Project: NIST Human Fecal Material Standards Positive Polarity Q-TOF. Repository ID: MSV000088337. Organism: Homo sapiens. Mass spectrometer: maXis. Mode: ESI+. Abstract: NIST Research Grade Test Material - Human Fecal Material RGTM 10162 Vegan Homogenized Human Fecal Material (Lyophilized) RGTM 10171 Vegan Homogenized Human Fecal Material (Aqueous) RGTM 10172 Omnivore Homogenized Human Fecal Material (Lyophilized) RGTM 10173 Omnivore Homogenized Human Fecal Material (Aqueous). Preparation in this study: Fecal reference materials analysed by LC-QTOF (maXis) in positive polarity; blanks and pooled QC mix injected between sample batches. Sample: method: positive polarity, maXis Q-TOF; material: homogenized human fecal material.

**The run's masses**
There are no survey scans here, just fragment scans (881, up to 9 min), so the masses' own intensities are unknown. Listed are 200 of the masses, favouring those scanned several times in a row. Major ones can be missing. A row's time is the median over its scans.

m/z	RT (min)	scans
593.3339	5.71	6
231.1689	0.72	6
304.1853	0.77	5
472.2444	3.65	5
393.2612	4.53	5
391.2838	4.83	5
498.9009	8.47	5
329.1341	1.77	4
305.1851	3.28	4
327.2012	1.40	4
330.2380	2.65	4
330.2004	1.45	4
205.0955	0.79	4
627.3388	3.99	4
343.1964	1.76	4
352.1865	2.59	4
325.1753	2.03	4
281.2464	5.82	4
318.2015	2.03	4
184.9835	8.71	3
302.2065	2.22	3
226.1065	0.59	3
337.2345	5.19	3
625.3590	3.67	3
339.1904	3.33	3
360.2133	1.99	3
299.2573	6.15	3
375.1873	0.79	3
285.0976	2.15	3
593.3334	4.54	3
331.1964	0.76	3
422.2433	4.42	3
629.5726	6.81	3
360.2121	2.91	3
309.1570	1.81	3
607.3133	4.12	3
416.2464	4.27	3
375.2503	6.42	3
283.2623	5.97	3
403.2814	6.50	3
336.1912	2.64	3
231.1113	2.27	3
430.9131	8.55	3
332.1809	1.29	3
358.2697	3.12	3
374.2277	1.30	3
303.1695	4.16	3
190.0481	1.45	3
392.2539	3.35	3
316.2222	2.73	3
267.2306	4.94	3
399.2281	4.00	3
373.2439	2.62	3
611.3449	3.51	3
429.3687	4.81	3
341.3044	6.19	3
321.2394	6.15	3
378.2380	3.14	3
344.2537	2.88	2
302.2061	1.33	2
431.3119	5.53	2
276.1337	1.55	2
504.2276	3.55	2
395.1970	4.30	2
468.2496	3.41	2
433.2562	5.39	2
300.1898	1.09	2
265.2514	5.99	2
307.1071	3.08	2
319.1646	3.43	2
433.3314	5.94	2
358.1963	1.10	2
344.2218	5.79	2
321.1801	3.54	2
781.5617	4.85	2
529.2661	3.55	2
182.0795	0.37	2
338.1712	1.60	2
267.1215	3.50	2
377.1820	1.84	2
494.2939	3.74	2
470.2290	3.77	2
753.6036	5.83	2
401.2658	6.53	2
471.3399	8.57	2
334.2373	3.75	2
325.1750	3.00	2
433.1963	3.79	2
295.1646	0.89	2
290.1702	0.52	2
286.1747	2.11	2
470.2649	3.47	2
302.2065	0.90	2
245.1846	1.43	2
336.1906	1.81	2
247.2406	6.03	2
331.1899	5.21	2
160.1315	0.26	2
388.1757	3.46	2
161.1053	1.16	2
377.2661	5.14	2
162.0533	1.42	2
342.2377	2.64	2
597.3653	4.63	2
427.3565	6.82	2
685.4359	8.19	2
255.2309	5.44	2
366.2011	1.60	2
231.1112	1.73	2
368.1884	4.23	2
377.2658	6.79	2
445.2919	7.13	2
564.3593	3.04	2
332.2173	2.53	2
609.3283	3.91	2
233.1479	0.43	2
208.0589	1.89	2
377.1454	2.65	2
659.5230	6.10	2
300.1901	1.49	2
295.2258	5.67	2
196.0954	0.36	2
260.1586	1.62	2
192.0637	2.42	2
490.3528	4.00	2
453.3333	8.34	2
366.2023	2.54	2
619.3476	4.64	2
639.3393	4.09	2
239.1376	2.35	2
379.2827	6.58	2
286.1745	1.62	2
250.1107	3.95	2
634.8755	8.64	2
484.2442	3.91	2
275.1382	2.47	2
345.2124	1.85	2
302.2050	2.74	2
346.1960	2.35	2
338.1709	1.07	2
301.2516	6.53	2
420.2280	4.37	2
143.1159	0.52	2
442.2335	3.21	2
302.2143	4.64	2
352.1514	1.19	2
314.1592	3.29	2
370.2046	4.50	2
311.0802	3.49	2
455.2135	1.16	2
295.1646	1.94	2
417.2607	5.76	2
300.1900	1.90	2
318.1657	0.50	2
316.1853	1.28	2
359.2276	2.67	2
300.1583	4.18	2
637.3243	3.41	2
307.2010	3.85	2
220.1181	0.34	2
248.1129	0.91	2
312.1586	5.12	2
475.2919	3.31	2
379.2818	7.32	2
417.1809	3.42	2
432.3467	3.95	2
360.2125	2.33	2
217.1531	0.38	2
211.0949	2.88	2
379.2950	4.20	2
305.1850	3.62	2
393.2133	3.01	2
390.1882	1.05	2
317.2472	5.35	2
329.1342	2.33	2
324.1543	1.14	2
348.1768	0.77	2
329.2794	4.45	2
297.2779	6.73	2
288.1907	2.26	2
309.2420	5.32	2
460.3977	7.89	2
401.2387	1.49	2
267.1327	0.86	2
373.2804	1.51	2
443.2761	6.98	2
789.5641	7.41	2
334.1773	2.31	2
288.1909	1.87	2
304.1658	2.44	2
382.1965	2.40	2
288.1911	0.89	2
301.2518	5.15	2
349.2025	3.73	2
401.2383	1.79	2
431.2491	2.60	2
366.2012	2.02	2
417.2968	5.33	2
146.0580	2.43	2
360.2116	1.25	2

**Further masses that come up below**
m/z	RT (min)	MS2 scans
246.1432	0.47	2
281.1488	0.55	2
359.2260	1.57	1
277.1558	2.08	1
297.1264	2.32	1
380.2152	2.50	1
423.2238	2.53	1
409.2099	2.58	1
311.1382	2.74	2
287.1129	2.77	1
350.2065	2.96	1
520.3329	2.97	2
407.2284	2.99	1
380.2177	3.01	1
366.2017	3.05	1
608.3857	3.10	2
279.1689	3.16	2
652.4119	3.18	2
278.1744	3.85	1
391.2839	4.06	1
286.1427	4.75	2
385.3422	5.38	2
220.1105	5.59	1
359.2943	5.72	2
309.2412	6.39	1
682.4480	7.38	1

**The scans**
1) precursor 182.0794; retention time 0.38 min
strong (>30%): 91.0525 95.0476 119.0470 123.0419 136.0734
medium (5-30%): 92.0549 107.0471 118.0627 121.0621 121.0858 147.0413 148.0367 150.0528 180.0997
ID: [M+H]+ of C9H11NO3. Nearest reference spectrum Tyrosine, NC(Cc1ccc(O)cc1)C(=O)O; the fit is partial, so an isomer is as likely. Alternative with the same formula: 3-Hydroxyphenylalanine (NC(Cc1cccc(O)c1)C(=O)O). Compound class: Organic acids and derivatives > Carboxylic acids and derivatives.
Peak formulas, by exact mass:
- 147.0413 C9H7O2+ (loss of H2O + NH3)
- 136.0734 C8H10NO+ (loss of CH2O2)
- 123.0419 C7H7O2+ (loss of C2H5NO)
- 121.0621 C8H9O+ (loss of CH3NO2)
- 119.0470 C8H7O+ (loss of CH5NO2)
- 118.0627 C8H8N+ (loss of CH2O2 + H2O)
- 107.0471 C7H7O+ (loss of C2H5NO2)
- 95.0476 C6H7O+ (loss of C3H5NO2)
- 91.0525 C7H7+ (loss of C2H5NO3)

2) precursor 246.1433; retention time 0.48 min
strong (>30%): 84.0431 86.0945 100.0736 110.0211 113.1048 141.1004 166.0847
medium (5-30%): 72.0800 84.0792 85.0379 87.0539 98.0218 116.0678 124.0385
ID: [M+H]+ of C10H19N3O4; a weak lead is Asn-Leu, CC(C)CC(NC(=O)C(N)CC(N)=O)C(=O)O or something close to it. Likely class: Carboxylic acids and derivatives.
Peak formulas, by exact mass:
- 166.0847 C9H12NO2+
- 141.1004 C7H13N2O+ (loss of C3H7NO3)
- 124.0385 C6H6NO2+
- 113.1048 C6H13N2+ (loss of C4H7NO4)
- 110.0211 C5H4NO2+
- 100.0736 C5H10NO+ (loss of C5H10N2O3)
- 98.0218 C4H4NO2+ (loss of C6H16N2O2)
- 87.0539 C3H7N2O+ (loss of C7H13NO3)
- 86.0945 C5H12N+ (loss of C5H8N2O4)
- 85.0379 C3H5N2O+ (loss of C7H15NO3)
- 84.0792 C5H10N+ (loss of C5H10N2O4)
- 84.0431 C4H6NO+ (loss of C6H14N2O3)
- 72.0800 C4H10N+ (loss of C6H10N2O4)

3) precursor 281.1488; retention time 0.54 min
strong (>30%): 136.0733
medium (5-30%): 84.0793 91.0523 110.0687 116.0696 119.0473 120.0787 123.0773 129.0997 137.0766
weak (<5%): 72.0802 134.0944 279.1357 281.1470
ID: Level 3: C14H20N2O4 | [M+H]+ | Tyrosyl-Valine or isomer | CC(C)C(NC(=O)C(N)Cc1ccc(O)cc1)C(=O)O.
Peak formulas, by exact mass:
- 281.1470 C14H21N2O4+ precursor
- 136.0733 C8H10NO+ (loss of C6H11NO3)
- 119.0473 C8H7O+ (loss of C6H14N2O3)
- 116.0696 C5H10NO2+ (loss of C9H11NO2)
- 91.0523 C7H7+ (loss of C7H14N2O4)
- 72.0802 C4H10N+

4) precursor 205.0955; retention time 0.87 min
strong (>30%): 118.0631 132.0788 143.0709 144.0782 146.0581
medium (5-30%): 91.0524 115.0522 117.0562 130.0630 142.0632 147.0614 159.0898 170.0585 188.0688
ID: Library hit: Tryptophan; C11H12N2O2; [M+H]+; NC(Cc1c[nH]c2ccccc12)C(=O)O.
Peak formulas, by exact mass:
- 188.0688 C11H10NO2+ (loss of NH3)
- 170.0585 C11H8NO+ (loss of H2O + NH3)
- 159.0898 C10H11N2+ tryptophan immonium
- 146.0581 C9H8NO+ (loss of C2H5NO)
- 144.0782 C10H10N+ (loss of CH3NO2)
- 143.0709 C10H9N+•
- 142.0632 C10H8N+ (loss of CH5NO2)
- 132.0788 C9H10N+ (loss of C2H3NO2)
- 130.0630 C9H8N+ indolylmethyl (quinolinium)
- 118.0631 C8H8N+ (loss of C3H5NO2)
- 117.0562 C8H7N+•
- 115.0522 C9H7+ (loss of C2H6N2O2)
- 91.0524 C7H7+ (loss of C4H6N2O2)

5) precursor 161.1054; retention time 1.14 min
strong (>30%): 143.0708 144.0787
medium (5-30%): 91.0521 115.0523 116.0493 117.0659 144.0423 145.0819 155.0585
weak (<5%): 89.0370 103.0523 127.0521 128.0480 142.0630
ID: Likely Tryptamine, NCCc1c[nH]c2ccccc12 (C10H12N2, [M+H]+). Likely class: Indoles and derivatives.
Peak formulas, by exact mass:
- 144.0787 C10H10N+ (loss of NH3)
- 143.0708 C10H9N+•
- 116.0493 C8H6N+ (loss of C2H7N)
- 115.0523 C9H7+ (loss of CH6N2)
- 103.0523 C8H7+ (loss of C2H6N2)
- 91.0521 C7H7+ (loss of C3H6N2)
Chance of each structure for C10H12N2 [M+H]+:
- 82% Tryptamine, NCCc1c[nH]c2ccccc12
- 18% other

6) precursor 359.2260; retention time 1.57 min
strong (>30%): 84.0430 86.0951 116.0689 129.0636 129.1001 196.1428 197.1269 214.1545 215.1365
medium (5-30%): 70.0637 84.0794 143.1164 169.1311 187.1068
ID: [M+H]+ of C16H30N4O5; a weak lead is Gln-Val-Leu, CC(C)CC(NC(=O)C(NC(=O)C(N)CCC(N)=O)C(C)C)C(=O)O or something close to it.
Peak formulas, by exact mass:
- 215.1365 C10H19N2O3+ (loss of C6H12N2O2)
- 197.1269 C10H17N2O2+ (loss of C6H14N2O3)
- 196.1428 C10H18N3O+ (loss of C6H13NO4)
- 187.1068 C8H15N2O3+ (loss of C8H16N2O2)
- 169.1311 C9H17N2O+ (loss of C7H14N2O4)
- 143.1164 C7H15N2O+
- 129.1001 C6H13N2O+
- 129.0636 C5H9N2O2+
- 116.0689 C5H10NO2+
- 86.0951 C5H12N+
- 84.0794 C5H10N+
- 84.0430 C4H6NO+
- 70.0637 C4H8N+

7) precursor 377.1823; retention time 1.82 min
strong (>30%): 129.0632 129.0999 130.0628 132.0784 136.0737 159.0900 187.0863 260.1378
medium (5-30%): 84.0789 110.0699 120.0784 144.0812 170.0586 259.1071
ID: [M+H]+ of C18H24N4O5; a weak lead is CC(NC(=O)C(Cc1c[nH]c2ccccc12)NC(=O)C(N)C(C)O)C(=O)O or something close to it.
Peak formulas, by exact mass:
- 259.1071 C17H13N3+•
- 170.0586 C11H8NO+
- 159.0900 C10H11N2+
- 136.0737 C8H10NO+
- 132.0784 C9H10N+
- 130.0628 C9H8N+
- 129.0999 C6H13N2O+
- 129.0632 C5H9N2O2+
- 110.0699 C5H8N3+
- 84.0789 C5H10N+
Chance of each structure for C18H24N4O5 [M+H]+:
- 41% CC(NC(=O)C(Cc1c[nH]c2ccccc12)NC(=O)C(N)C(C)O)C(=O)O
- 59% other

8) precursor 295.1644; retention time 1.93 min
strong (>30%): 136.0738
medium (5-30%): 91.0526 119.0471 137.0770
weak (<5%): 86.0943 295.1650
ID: H-Tyr-Leu-OH, CC(C)CC(NC(=O)C(N)Cc1ccc(O)cc1)C(=O)O or a close isomer (C15H22N2O4, [M+H]+). Likely class: Carboxylic acids and derivatives.
Peak formulas, by exact mass:
- 295.1650 C15H23N2O4+ precursor
- 136.0738 C8H10NO+ (loss of C7H13NO3)
- 119.0471 C8H7O+ (loss of C7H16N2O3)
- 91.0526 C7H7+
Chance of each structure for C15H22N2O4 [M+H]+:
- 41% H-Tyr-Leu-OH, CC(C)CC(NC(=O)C(N)Cc1ccc(O)cc1)C(=O)O
- 9% H-Tyr-Ile-OH, CCC(C)C(NC(=O)C(N)Cc1ccc(O)cc1)C(=O)O
- 50% other

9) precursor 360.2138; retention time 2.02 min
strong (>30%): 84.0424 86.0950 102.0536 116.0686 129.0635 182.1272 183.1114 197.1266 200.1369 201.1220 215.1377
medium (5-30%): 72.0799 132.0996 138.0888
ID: [M+H]+ of C16H29N3O6; a weak lead is Glu-Val-Leu, CC(C)CC(NC(=O)C(NC(=O)C(N)CCC(=O)O)C(C)C)C(=O)O or something close to it.
Peak formulas, by exact mass:
- 215.1377 C10H19N2O3+ (loss of C6H11NO3)
- 201.1220 C9H17N2O3+ (loss of C7H13NO3)
- 200.1369 C9H18N3O2+ (loss of C7H12O4)
- 197.1266 C10H17N2O2+ (loss of C6H13NO4)
- 183.1114 C9H15N2O2+ (loss of C7H15NO4)
- 182.1272 C9H16N3O+ (loss of C7H14O5)
- 138.0888 C8H12NO+
- 132.0996 C6H14NO2+
- 129.0635 C5H9N2O2+
- 116.0686 C5H10NO2+
- 102.0536 C4H8NO2+
- 86.0950 C5H12N+
- 84.0424 C4H6NO+
- 72.0799 C4H10N+
Chance of each structure for C16H29N3O6 [M+H]+:
- 11% Glu-Val-Leu, CC(C)CC(NC(=O)C(NC(=O)C(N)CCC(=O)O)C(C)C)C(=O)O
- 9% Glu-Leu-Val, CC(C)CC(NC(=O)C(N)CCC(=O)O)C(=O)NC(C(=O)O)C(C)C
- 4% Glu-Val-Ile, CCC(C)C(NC(=O)C(NC(=O)C(N)CCC(=O)O)C(C)C)C(=O)O
- 4% Glu-Ile-Val, CCC(C)C(NC(=O)C(N)CCC(=O)O)C(=O)NC(C(=O)O)C(C)C
- 72% other

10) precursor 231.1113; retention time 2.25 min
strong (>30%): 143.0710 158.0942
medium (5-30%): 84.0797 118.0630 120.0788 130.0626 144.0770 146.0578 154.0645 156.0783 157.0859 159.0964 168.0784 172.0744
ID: Tetrahydroharman-3-carboxylic acid, C13H14N2O2, [M+H]+, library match (level 2). SMILES CC1NC(C(=O)O)Cc2c1[nH]c1ccccc21. Belongs to Alkaloids and derivatives / Harmala alkaloids.
Peak formulas, by exact mass:
- 168.0784 C12H10N+ (loss of CH5NO2)
- 158.0942 C11H12N+ (loss of C2H3NO2)
- 157.0859 C11H11N+•
- 156.0783 C11H10N+ (loss of C2H5NO2)
- 154.0645 C11H8N+ (loss of C2H7NO2)
- 146.0578 C9H8NO+ (loss of C4H7NO)
- 143.0710 C10H9N+•
- 130.0626 C9H8N+ indolylmethyl (quinolinium)
- 118.0630 C8H8N+ (loss of C5H7NO2)

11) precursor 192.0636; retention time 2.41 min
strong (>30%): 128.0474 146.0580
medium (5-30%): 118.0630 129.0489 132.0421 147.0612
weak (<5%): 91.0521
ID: C10H9NO3, seen as [M+H]+. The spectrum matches (2-oxo-2,3-dihydro-1H-indol-3-yl)acetic acid, O=C(O)CC1C(O)=Nc2ccccc21 (MSI level 2). The isomer 2-oxo-1,2,3,4-tetrahydroquinoline-4-carboxylic acid (O=C1CC(C(=O)O)c2ccccc2N1) fits about as well. Belongs to Indoles and derivatives.
Peak formulas, by exact mass:
- 146.0580 C9H8NO+ (loss of CH2O2)
- 132.0421 C8H6NO+ (loss of C2H4O2)
- 128.0474 C9H6N+ (loss of CH2O2 + H2O)
- 118.0630 C8H8N+ (loss of C2H2O3)
- 91.0521 C7H7+ (loss of C3H3NO3)

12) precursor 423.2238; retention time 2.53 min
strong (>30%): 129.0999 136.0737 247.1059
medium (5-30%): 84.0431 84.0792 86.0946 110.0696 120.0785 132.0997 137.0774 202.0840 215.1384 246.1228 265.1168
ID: [M+H]+ of C20H30N4O6; a weak lead is Gln-Tyr-Leu, CC(C)CC(NC(=O)C(Cc1ccc(O)cc1)NC(=O)C(N)CCC(N)=O)C(=O)O or something close to it. Likely class: Polypeptides.
Peak formulas, by exact mass:
- 265.1168 C13H17N2O4+ (loss of C7H14N2O2)
- 247.1059 C13H15N2O3+ (loss of C7H16N2O3)
- 202.0840 C12H12NO2+
- 136.0737 C8H10NO+
- 132.0997 C6H14NO2+
- 129.0999 C6H13N2O+
- 110.0696 C5H8N3+
- 86.0946 C5H12N+
- 84.0792 C5H10N+
- 84.0431 C4H6NO+

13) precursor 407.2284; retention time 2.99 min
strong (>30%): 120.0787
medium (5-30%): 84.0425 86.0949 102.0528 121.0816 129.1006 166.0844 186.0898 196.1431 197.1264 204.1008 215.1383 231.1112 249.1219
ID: [M+H]+ of C20H30N4O5; a weak lead is Gln-Leu-Phe, CC(C)CC(NC(=O)C(N)CCC(N)=O)C(=O)NC(Cc1ccccc1)C(=O)O or something close to it. Likely class: Polypeptides.
Peak formulas, by exact mass:
- 249.1219 C13H17N2O3+ (loss of C7H14N2O2)
- 231.1112 C13H15N2O2+ (loss of C7H16N2O3)
- 215.1383 C13H17N3+•
- 204.1008 C12H14NO2+
- 197.1264 C10H17N2O2+
- 196.1431 C10H18N3O+
- 186.0898 C12H12NO+
- 166.0844 C9H12NO2+
- 129.1006 C6H13N2O+
- 102.0528 C4H8NO2+
- 86.0949 C5H12N+
- 84.0425 C4H6NO+

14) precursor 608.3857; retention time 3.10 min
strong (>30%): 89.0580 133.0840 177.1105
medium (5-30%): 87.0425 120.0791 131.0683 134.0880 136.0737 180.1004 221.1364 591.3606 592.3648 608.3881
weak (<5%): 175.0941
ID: Tentative: HO-PEG13-OH (C26H54O14, [M+NH4]+), OCCOCCOCCOCCOCCOCCOCCOCCOCCOCCOCCOCCOCCO, or a close isomer.
Peak formulas, by exact mass:
- 221.1364 C10H21O5+
- 177.1105 C8H17O4+
- 133.0840 C6H13O3+
- 89.0580 C4H9O2+
- 87.0425 C4H7O2+

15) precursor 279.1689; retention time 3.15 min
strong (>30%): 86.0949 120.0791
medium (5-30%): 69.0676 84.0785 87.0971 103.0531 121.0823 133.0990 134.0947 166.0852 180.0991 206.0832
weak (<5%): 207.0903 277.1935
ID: Level 3: C15H22N2O3 | [M+H]+ | H-Leu-Phe-OH or isomer | C(Cc1ccccc1)(NC(=O)C(N)CC(C)C)C(=O)O.
Peak formulas, by exact mass:
- 166.0852 C9H12NO2+ (loss of C6H11NO)
- 103.0531 C8H7+ (loss of C7H16N2O3)
- 86.0949 C5H12N+ (loss of C10H11NO3)

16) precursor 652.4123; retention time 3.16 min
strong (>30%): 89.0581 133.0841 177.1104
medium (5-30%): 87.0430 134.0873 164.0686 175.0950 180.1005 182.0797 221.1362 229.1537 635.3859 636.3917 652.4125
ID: [M+NH4]+ of C28H58O15. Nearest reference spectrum HO-PEG14-OH, OCCOCCOCCOCCOCCOCCOCCOCCOCCOCCOCCOCCOCCOCCO; the fit is partial, so an isomer is as likely.
Peak formulas, by exact mass:
- 221.1362 C10H21O5+
- 177.1104 C8H17O4+
- 175.0950 C8H15O4+
- 133.0841 C6H13O3+
- 89.0581 C4H9O2+
- 87.0430 C4H7O2+

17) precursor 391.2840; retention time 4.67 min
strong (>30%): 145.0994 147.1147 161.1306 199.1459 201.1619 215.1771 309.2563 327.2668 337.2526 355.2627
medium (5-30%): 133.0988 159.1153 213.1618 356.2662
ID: Neutral formula C24H38O4 ([M+H]+); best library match 12-Ketolithocholic acid, SMILES CC(CCC(=O)O)C1CCC2C3CCC4CC(O)CCC4(C)C3CC(=O)C12C. Compound class: Lipids and lipid-like molecules / Steroids and steroid derivatives.
Peak formulas, by exact mass:
- 327.2668 C23H35O+ (loss of CH2O2 + H2O)
- 309.2563 C23H33+
- 215.1771 C16H23+ (loss of C8H16O4)
- 213.1618 C16H21+ (loss of C8H18O4)
- 201.1619 C15H21+ (loss of C9H18O4)
- 199.1459 C15H19+ (loss of C9H20O4)
- 161.1306 C12H17+
- 159.1153 C12H15+
- 147.1147 C11H15+
- 145.0994 C11H13+
- 133.0988 C10H13+

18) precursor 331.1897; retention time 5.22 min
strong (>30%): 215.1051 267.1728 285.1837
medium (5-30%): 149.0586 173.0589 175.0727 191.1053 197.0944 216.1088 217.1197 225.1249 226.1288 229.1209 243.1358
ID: Level 3: C20H26O4 | [M+H]+ | carnosol or isomer | CC(C)c1cc2c(c(O)c1O)C13CCCC(C)(C)C1CC2OC3=O.
Peak formulas, by exact mass:
- 285.1837 C19H25O2+ (loss of CH2O2)
- 267.1728 C19H23O+ (loss of CH2O2 + H2O)
- 243.1358 C16H19O2+ (loss of C4H8O2)
- 229.1209 C15H17O2+ (loss of C5H10O2)
- 225.1249 C16H17O+ (loss of C4H10O3)
- 217.1197 C14H17O2+ (loss of C6H10O2)
- 215.1051 C14H15O2+ (loss of C6H12O2)
- 197.0944 C14H13O+ (loss of C6H14O3)
- 191.1053 C12H15O2+ (loss of C8H12O2)
- 175.0727 C11H11O2+ (loss of C9H16O2)
- 173.0589 C11H9O2+ (loss of C9H18O2)
- 149.0586 C9H9O2+ (loss of C11H18O2)

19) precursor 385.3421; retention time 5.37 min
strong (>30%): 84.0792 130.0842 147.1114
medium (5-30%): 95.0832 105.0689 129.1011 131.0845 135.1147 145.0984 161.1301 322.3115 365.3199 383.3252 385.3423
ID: [M+H]+ of C22H44N2O3. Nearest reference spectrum Lys-C16:0, CCCCCCCCCCCCCCCC(=O)NC(CCCCN)C(=O)O; the fit is partial, so an isomer is as likely. Branching and double-bond position are not determined by this spectrum. Belongs to Organic acids and derivatives / Carboxylic acids and derivatives.
Peak formulas, by exact mass:
- 385.3423 C22H45N2O3+ precursor
- 147.1114 C6H15N2O2+
- 131.0845 C10H11+
- 130.0842 C6H12NO2+
- 129.1011 C6H13N2O+
- 95.0832 C7H11+
- 84.0792 C5H10N+

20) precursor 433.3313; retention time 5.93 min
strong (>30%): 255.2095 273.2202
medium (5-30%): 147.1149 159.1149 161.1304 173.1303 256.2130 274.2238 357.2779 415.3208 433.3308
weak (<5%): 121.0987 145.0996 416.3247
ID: [M+H]+ of C27H44O4; a weak lead is Barbourgenin, CC1C2C(CC3C4CCC5CC(O)CCC5(C)C4CCC32C)OC12CCC(CO)CO2 or something close to it.
Peak formulas, by exact mass:
- 433.3308 C27H45O4+ precursor
- 273.2202 C19H29O+ (loss of C8H16O3)
- 255.2095 C19H27+ (loss of C8H18O4)
- 173.1303 C13H17+
- 161.1304 C12H17+
- 159.1149 C12H15+
- 147.1149 C11H15+
- 145.0996 C11H13+

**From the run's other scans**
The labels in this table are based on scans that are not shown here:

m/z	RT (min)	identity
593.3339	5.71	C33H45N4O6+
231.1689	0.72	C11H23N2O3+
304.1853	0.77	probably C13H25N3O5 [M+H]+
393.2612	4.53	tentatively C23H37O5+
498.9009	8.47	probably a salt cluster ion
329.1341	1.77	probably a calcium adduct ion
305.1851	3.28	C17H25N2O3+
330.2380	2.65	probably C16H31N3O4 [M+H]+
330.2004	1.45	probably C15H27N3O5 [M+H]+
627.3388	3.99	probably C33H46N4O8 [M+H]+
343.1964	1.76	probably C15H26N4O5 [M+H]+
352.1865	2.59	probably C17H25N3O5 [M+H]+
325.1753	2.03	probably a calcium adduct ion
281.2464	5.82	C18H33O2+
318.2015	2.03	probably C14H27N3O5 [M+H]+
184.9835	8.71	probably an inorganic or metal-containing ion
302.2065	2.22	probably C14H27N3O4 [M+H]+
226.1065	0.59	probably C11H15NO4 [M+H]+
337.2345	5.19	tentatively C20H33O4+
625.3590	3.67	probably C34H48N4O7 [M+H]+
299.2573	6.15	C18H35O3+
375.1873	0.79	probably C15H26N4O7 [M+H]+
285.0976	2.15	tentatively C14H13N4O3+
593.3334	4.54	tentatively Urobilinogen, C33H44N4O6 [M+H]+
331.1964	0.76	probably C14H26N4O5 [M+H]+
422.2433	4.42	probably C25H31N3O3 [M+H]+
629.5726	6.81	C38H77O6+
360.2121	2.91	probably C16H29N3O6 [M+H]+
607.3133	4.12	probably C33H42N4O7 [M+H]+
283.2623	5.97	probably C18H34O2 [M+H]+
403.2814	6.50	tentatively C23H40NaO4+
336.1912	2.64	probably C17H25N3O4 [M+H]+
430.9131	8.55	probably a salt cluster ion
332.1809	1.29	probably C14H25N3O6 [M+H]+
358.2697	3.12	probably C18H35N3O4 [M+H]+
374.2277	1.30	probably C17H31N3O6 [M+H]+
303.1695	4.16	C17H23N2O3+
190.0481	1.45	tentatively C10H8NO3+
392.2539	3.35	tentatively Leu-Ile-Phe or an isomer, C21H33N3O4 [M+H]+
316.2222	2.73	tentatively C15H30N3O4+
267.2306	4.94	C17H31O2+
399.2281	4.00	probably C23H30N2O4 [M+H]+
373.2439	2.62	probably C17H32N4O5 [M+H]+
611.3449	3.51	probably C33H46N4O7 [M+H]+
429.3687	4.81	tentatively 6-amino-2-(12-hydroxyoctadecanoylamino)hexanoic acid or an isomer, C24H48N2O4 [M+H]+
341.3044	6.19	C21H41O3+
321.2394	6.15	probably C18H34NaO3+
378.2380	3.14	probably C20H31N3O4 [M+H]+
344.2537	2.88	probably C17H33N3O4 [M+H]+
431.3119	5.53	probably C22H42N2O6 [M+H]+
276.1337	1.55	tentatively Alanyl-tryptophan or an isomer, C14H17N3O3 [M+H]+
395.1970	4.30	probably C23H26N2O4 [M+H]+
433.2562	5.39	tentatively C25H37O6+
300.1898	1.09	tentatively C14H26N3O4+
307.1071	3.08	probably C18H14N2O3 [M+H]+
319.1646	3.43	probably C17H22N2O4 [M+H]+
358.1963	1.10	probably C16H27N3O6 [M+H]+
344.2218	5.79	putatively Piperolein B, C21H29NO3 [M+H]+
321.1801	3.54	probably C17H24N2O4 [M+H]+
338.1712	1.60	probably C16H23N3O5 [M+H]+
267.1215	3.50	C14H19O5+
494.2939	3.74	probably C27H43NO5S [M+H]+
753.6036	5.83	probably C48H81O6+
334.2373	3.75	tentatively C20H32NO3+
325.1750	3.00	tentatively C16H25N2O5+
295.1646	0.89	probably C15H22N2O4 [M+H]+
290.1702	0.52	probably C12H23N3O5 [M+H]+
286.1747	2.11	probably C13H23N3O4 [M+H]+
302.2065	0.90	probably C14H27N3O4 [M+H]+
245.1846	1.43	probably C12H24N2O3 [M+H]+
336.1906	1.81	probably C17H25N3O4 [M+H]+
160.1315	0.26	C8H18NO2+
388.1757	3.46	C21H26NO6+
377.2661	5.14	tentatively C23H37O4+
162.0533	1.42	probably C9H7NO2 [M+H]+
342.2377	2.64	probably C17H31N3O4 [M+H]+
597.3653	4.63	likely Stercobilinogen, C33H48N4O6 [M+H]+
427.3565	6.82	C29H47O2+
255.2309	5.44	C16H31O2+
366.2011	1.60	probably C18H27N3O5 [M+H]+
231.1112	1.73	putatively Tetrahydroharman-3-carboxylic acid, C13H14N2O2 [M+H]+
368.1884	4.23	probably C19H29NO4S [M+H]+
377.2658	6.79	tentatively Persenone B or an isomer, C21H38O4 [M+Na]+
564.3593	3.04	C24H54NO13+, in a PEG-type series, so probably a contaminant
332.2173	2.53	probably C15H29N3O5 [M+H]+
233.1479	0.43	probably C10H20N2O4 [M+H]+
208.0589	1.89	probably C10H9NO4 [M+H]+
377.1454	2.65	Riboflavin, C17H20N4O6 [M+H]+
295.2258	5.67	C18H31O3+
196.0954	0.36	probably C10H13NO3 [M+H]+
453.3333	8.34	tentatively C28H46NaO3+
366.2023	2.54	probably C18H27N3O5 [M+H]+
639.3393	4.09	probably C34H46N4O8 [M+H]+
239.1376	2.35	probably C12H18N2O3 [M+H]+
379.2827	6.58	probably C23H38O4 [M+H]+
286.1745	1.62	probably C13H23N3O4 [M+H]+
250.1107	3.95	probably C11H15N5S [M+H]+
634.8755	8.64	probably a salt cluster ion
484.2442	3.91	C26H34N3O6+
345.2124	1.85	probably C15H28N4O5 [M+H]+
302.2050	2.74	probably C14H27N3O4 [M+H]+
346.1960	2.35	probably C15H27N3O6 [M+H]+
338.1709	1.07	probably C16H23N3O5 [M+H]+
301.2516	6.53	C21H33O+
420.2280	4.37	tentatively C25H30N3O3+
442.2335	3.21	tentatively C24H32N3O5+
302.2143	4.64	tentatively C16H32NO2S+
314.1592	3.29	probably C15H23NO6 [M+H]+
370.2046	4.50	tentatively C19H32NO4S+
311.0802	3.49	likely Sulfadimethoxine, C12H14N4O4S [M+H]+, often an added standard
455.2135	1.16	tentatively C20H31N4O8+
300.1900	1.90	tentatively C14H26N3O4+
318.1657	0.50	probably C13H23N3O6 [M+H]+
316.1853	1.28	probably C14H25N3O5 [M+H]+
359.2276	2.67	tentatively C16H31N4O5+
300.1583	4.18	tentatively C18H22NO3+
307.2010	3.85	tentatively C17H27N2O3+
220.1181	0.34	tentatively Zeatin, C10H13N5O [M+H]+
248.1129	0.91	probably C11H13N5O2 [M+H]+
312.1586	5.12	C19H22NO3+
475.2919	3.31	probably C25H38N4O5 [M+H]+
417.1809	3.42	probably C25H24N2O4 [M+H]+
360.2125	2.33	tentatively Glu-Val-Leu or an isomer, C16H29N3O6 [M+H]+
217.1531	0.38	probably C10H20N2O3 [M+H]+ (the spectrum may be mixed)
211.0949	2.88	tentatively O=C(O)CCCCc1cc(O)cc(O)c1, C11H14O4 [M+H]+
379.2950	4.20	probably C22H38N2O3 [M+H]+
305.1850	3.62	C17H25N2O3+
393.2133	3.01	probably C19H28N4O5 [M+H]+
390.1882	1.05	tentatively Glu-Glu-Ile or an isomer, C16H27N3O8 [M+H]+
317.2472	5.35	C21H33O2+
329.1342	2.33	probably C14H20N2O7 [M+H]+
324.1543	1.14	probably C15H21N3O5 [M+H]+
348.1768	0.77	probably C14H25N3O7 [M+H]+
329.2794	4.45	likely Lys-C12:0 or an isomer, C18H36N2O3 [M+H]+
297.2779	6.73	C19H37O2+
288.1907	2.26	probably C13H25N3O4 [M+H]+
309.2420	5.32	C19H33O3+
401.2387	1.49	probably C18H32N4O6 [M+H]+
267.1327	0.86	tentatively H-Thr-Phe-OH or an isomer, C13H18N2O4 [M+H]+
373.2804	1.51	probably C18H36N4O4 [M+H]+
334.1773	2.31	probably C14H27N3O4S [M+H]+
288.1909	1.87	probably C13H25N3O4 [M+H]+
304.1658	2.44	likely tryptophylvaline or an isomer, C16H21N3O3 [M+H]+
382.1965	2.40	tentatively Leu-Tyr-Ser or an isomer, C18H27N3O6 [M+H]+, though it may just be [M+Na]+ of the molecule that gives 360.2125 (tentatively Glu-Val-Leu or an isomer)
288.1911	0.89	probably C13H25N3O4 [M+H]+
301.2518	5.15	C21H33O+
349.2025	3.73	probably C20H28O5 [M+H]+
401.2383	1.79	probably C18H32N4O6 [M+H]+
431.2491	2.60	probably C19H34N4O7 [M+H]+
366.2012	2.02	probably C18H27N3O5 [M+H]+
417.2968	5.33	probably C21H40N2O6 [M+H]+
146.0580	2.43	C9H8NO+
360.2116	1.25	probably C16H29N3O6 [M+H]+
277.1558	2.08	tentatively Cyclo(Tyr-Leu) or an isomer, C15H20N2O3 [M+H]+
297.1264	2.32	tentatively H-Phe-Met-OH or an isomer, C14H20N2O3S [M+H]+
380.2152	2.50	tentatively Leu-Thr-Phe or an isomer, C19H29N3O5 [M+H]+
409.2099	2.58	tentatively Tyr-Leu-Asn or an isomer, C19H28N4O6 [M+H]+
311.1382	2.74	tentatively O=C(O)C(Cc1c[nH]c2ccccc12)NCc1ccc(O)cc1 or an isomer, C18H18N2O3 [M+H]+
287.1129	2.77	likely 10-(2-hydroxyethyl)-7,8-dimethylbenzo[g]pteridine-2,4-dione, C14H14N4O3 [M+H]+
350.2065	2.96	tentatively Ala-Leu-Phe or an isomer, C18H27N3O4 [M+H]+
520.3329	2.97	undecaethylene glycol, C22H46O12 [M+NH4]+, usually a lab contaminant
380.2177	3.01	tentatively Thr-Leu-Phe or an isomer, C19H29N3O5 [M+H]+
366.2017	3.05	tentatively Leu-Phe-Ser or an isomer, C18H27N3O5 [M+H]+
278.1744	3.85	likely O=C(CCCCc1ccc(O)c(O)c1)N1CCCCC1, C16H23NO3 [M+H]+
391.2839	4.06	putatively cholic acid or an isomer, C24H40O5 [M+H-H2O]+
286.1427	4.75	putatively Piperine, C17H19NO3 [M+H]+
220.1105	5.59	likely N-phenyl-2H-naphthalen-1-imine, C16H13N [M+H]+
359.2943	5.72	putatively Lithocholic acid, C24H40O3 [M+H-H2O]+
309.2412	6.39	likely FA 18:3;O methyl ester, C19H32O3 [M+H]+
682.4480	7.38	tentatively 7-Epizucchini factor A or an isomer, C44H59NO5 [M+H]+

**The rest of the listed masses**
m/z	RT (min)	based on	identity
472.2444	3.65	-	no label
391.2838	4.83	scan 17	putatively 12-Ketolithocholic acid, C24H38O4 [M+H]+
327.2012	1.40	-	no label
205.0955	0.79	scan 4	putatively Tryptophan, C11H12N2O2 [M+H]+
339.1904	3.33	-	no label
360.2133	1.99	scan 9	tentatively Glu-Val-Leu or an isomer, C16H29N3O6 [M+H]+
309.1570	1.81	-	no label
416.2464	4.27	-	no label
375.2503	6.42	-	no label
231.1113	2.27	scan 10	putatively Tetrahydroharman-3-carboxylic acid, C13H14N2O2 [M+H]+
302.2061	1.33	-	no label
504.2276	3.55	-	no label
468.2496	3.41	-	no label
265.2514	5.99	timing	probably [M+H-H2O]+ of the molecule that gives 283.2623 (C18H34O2)
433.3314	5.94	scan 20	tentatively Barbourgenin or an isomer, C27H44O4 [M+H]+
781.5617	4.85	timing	probably [2M+H]+ of the molecule that gives 391.2838 (putatively 12-Ketolithocholic acid)
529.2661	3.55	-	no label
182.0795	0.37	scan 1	tentatively Tyrosine or an isomer, C9H11NO3 [M+H]+
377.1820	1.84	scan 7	tentatively CC(NC(=O)C(Cc1c[nH]c2ccccc12)NC(=O)C(N)C(C)O)C(=O)O or an isomer, C18H24N4O5 [M+H]+
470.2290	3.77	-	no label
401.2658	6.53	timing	probably [M+Na]+ of the molecule that gives 379.2827 (C23H38O4)
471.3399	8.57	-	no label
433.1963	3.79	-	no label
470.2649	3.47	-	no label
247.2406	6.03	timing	probably [M+H-2H2O]+ of the molecule that gives 283.2623 (C18H34O2)
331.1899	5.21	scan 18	tentatively carnosol or an isomer, C20H26O4 [M+H]+
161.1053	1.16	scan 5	likely Tryptamine, C10H12N2 [M+H]+
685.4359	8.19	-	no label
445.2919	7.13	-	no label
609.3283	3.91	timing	probably [M+H-H2O]+ of the molecule that gives 627.3388 (C33H46N4O8)
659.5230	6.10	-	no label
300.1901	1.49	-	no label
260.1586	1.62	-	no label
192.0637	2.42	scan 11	putatively (2-oxo-2,3-dihydro-1H-indol-3-yl)acetic acid or an isomer, C10H9NO3 [M+H]+
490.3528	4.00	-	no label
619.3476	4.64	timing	probably [M+Na]+ of the molecule that gives 597.3653 (likely Stercobilinogen)
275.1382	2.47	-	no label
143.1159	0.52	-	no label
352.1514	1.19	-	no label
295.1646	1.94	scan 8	H-Tyr-Leu-OH or an isomer, C15H22N2O4 [M+H]+
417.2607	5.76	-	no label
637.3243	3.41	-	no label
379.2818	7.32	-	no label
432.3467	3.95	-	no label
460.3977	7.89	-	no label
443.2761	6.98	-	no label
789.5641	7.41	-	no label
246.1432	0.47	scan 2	tentatively Asn-Leu or an isomer, C10H19N3O4 [M+H]+
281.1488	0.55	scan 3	tentatively Tyrosyl-Valine or an isomer, C14H20N2O4 [M+H]+
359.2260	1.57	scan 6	tentatively Gln-Val-Leu or an isomer, C16H30N4O5 [M+H]+
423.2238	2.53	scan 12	tentatively Gln-Tyr-Leu or an isomer, C20H30N4O6 [M+H]+
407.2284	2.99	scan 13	tentatively Gln-Leu-Phe or an isomer, C20H30N4O5 [M+H]+
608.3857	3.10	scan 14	tentatively HO-PEG13-OH or an isomer, C26H54O14 [M+NH4]+, usually a lab contaminant
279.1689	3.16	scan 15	tentatively H-Leu-Phe-OH or an isomer, C15H22N2O3 [M+H]+
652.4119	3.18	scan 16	tentatively HO-PEG14-OH or an isomer, C28H58O15 [M+NH4]+, usually a lab contaminant
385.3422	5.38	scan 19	tentatively Lys-C16:0 or an isomer, C22H44N2O3 [M+H]+

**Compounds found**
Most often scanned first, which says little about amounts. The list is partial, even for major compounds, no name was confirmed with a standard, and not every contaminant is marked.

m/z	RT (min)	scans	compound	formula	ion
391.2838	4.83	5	putatively 12-Ketolithocholic acid	C24H38O4	[M+H]+
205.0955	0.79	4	putatively Tryptophan	C11H12N2O2	[M+H]+
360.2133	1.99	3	tentatively Glu-Val-Leu or an isomer	C16H29N3O6	[M+H]+
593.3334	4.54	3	tentatively Urobilinogen	C33H44N4O6	[M+H]+
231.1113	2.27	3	putatively Tetrahydroharman-3-carboxylic acid	C13H14N2O2	[M+H]+
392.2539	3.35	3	tentatively Leu-Ile-Phe or an isomer	C21H33N3O4	[M+H]+
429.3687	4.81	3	tentatively 6-amino-2-(12-hydroxyoctadecanoylamino)hexanoic acid or an isomer	C24H48N2O4	[M+H]+
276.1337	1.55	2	tentatively Alanyl-tryptophan or an isomer	C14H17N3O3	[M+H]+
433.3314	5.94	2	tentatively Barbourgenin or an isomer	C27H44O4	[M+H]+
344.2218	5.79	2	putatively Piperolein B	C21H29NO3	[M+H]+
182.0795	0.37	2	tentatively Tyrosine or an isomer	C9H11NO3	[M+H]+
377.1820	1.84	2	tentatively CC(NC(=O)C(Cc1c[nH]c2ccccc12)NC(=O)C(N)C(C)O)C(=O)O or an isomer	C18H24N4O5	[M+H]+
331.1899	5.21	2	tentatively carnosol or an isomer	C20H26O4	[M+H]+
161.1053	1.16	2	likely Tryptamine	C10H12N2	[M+H]+
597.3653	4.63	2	likely Stercobilinogen	C33H48N4O6	[M+H]+
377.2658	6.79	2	tentatively Persenone B or an isomer	C21H38O4	[M+Na]+
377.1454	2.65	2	Riboflavin	C17H20N4O6	[M+H]+
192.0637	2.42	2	putatively (2-oxo-2,3-dihydro-1H-indol-3-yl)acetic acid or an isomer	C10H9NO3	[M+H]+
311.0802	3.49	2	likely Sulfadimethoxine, often an added standard	C12H14N4O4S	[M+H]+
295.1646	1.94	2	H-Tyr-Leu-OH or an isomer	C15H22N2O4	[M+H]+
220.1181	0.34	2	tentatively Zeatin	C10H13N5O	[M+H]+
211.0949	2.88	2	tentatively O=C(O)CCCCc1cc(O)cc(O)c1	C11H14O4	[M+H]+
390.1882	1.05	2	tentatively Glu-Glu-Ile or an isomer	C16H27N3O8	[M+H]+
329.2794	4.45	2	likely Lys-C12:0 or an isomer	C18H36N2O3	[M+H]+
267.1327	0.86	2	tentatively H-Thr-Phe-OH or an isomer	C13H18N2O4	[M+H]+
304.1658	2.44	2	likely tryptophylvaline or an isomer	C16H21N3O3	[M+H]+
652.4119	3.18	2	tentatively HO-PEG14-OH or an isomer, usually a lab contaminant	C28H58O15	[M+NH4]+
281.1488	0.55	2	tentatively Tyrosyl-Valine or an isomer	C14H20N2O4	[M+H]+
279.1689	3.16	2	tentatively H-Leu-Phe-OH or an isomer	C15H22N2O3	[M+H]+
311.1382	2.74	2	tentatively O=C(O)C(Cc1c[nH]c2ccccc12)NCc1ccc(O)cc1 or an isomer	C18H18N2O3	[M+H]+
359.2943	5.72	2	putatively Lithocholic acid	C24H40O3	[M+H-H2O]+
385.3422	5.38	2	tentatively Lys-C16:0 or an isomer	C22H44N2O3	[M+H]+
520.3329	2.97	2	undecaethylene glycol, usually a lab contaminant	C22H46O12	[M+NH4]+
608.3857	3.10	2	tentatively HO-PEG13-OH or an isomer, usually a lab contaminant	C26H54O14	[M+NH4]+
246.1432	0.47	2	tentatively Asn-Leu or an isomer	C10H19N3O4	[M+H]+
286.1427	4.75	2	putatively Piperine	C17H19NO3	[M+H]+
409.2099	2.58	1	tentatively Tyr-Leu-Asn or an isomer	C19H28N4O6	[M+H]+
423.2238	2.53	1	tentatively Gln-Tyr-Leu or an isomer	C20H30N4O6	[M+H]+
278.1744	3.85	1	likely O=C(CCCCc1ccc(O)c(O)c1)N1CCCCC1	C16H23NO3	[M+H]+
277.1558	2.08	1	tentatively Cyclo(Tyr-Leu) or an isomer	C15H20N2O3	[M+H]+
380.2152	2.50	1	tentatively Leu-Thr-Phe or an isomer	C19H29N3O5	[M+H]+
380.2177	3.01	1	tentatively Thr-Leu-Phe or an isomer	C19H29N3O5	[M+H]+
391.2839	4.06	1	putatively cholic acid or an isomer	C24H40O5	[M+H-H2O]+
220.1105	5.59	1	likely N-phenyl-2H-naphthalen-1-imine	C16H13N	[M+H]+
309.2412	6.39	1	likely FA 18:3;O methyl ester	C19H32O3	[M+H]+
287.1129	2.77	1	likely 10-(2-hydroxyethyl)-7,8-dimethylbenzo[g]pteridine-2,4-dione	C14H14N4O3	[M+H]+
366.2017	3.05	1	tentatively Leu-Phe-Ser or an isomer	C18H27N3O5	[M+H]+
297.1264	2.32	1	tentatively H-Phe-Met-OH or an isomer	C14H20N2O3S	[M+H]+
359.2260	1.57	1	tentatively Gln-Val-Leu or an isomer	C16H30N4O5	[M+H]+
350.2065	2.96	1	tentatively Ala-Leu-Phe or an isomer	C18H27N3O4	[M+H]+
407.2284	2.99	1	tentatively Gln-Leu-Phe or an isomer	C20H30N4O5	[M+H]+
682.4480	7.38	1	tentatively 7-Epizucchini factor A or an isomer	C44H59NO5	[M+H]+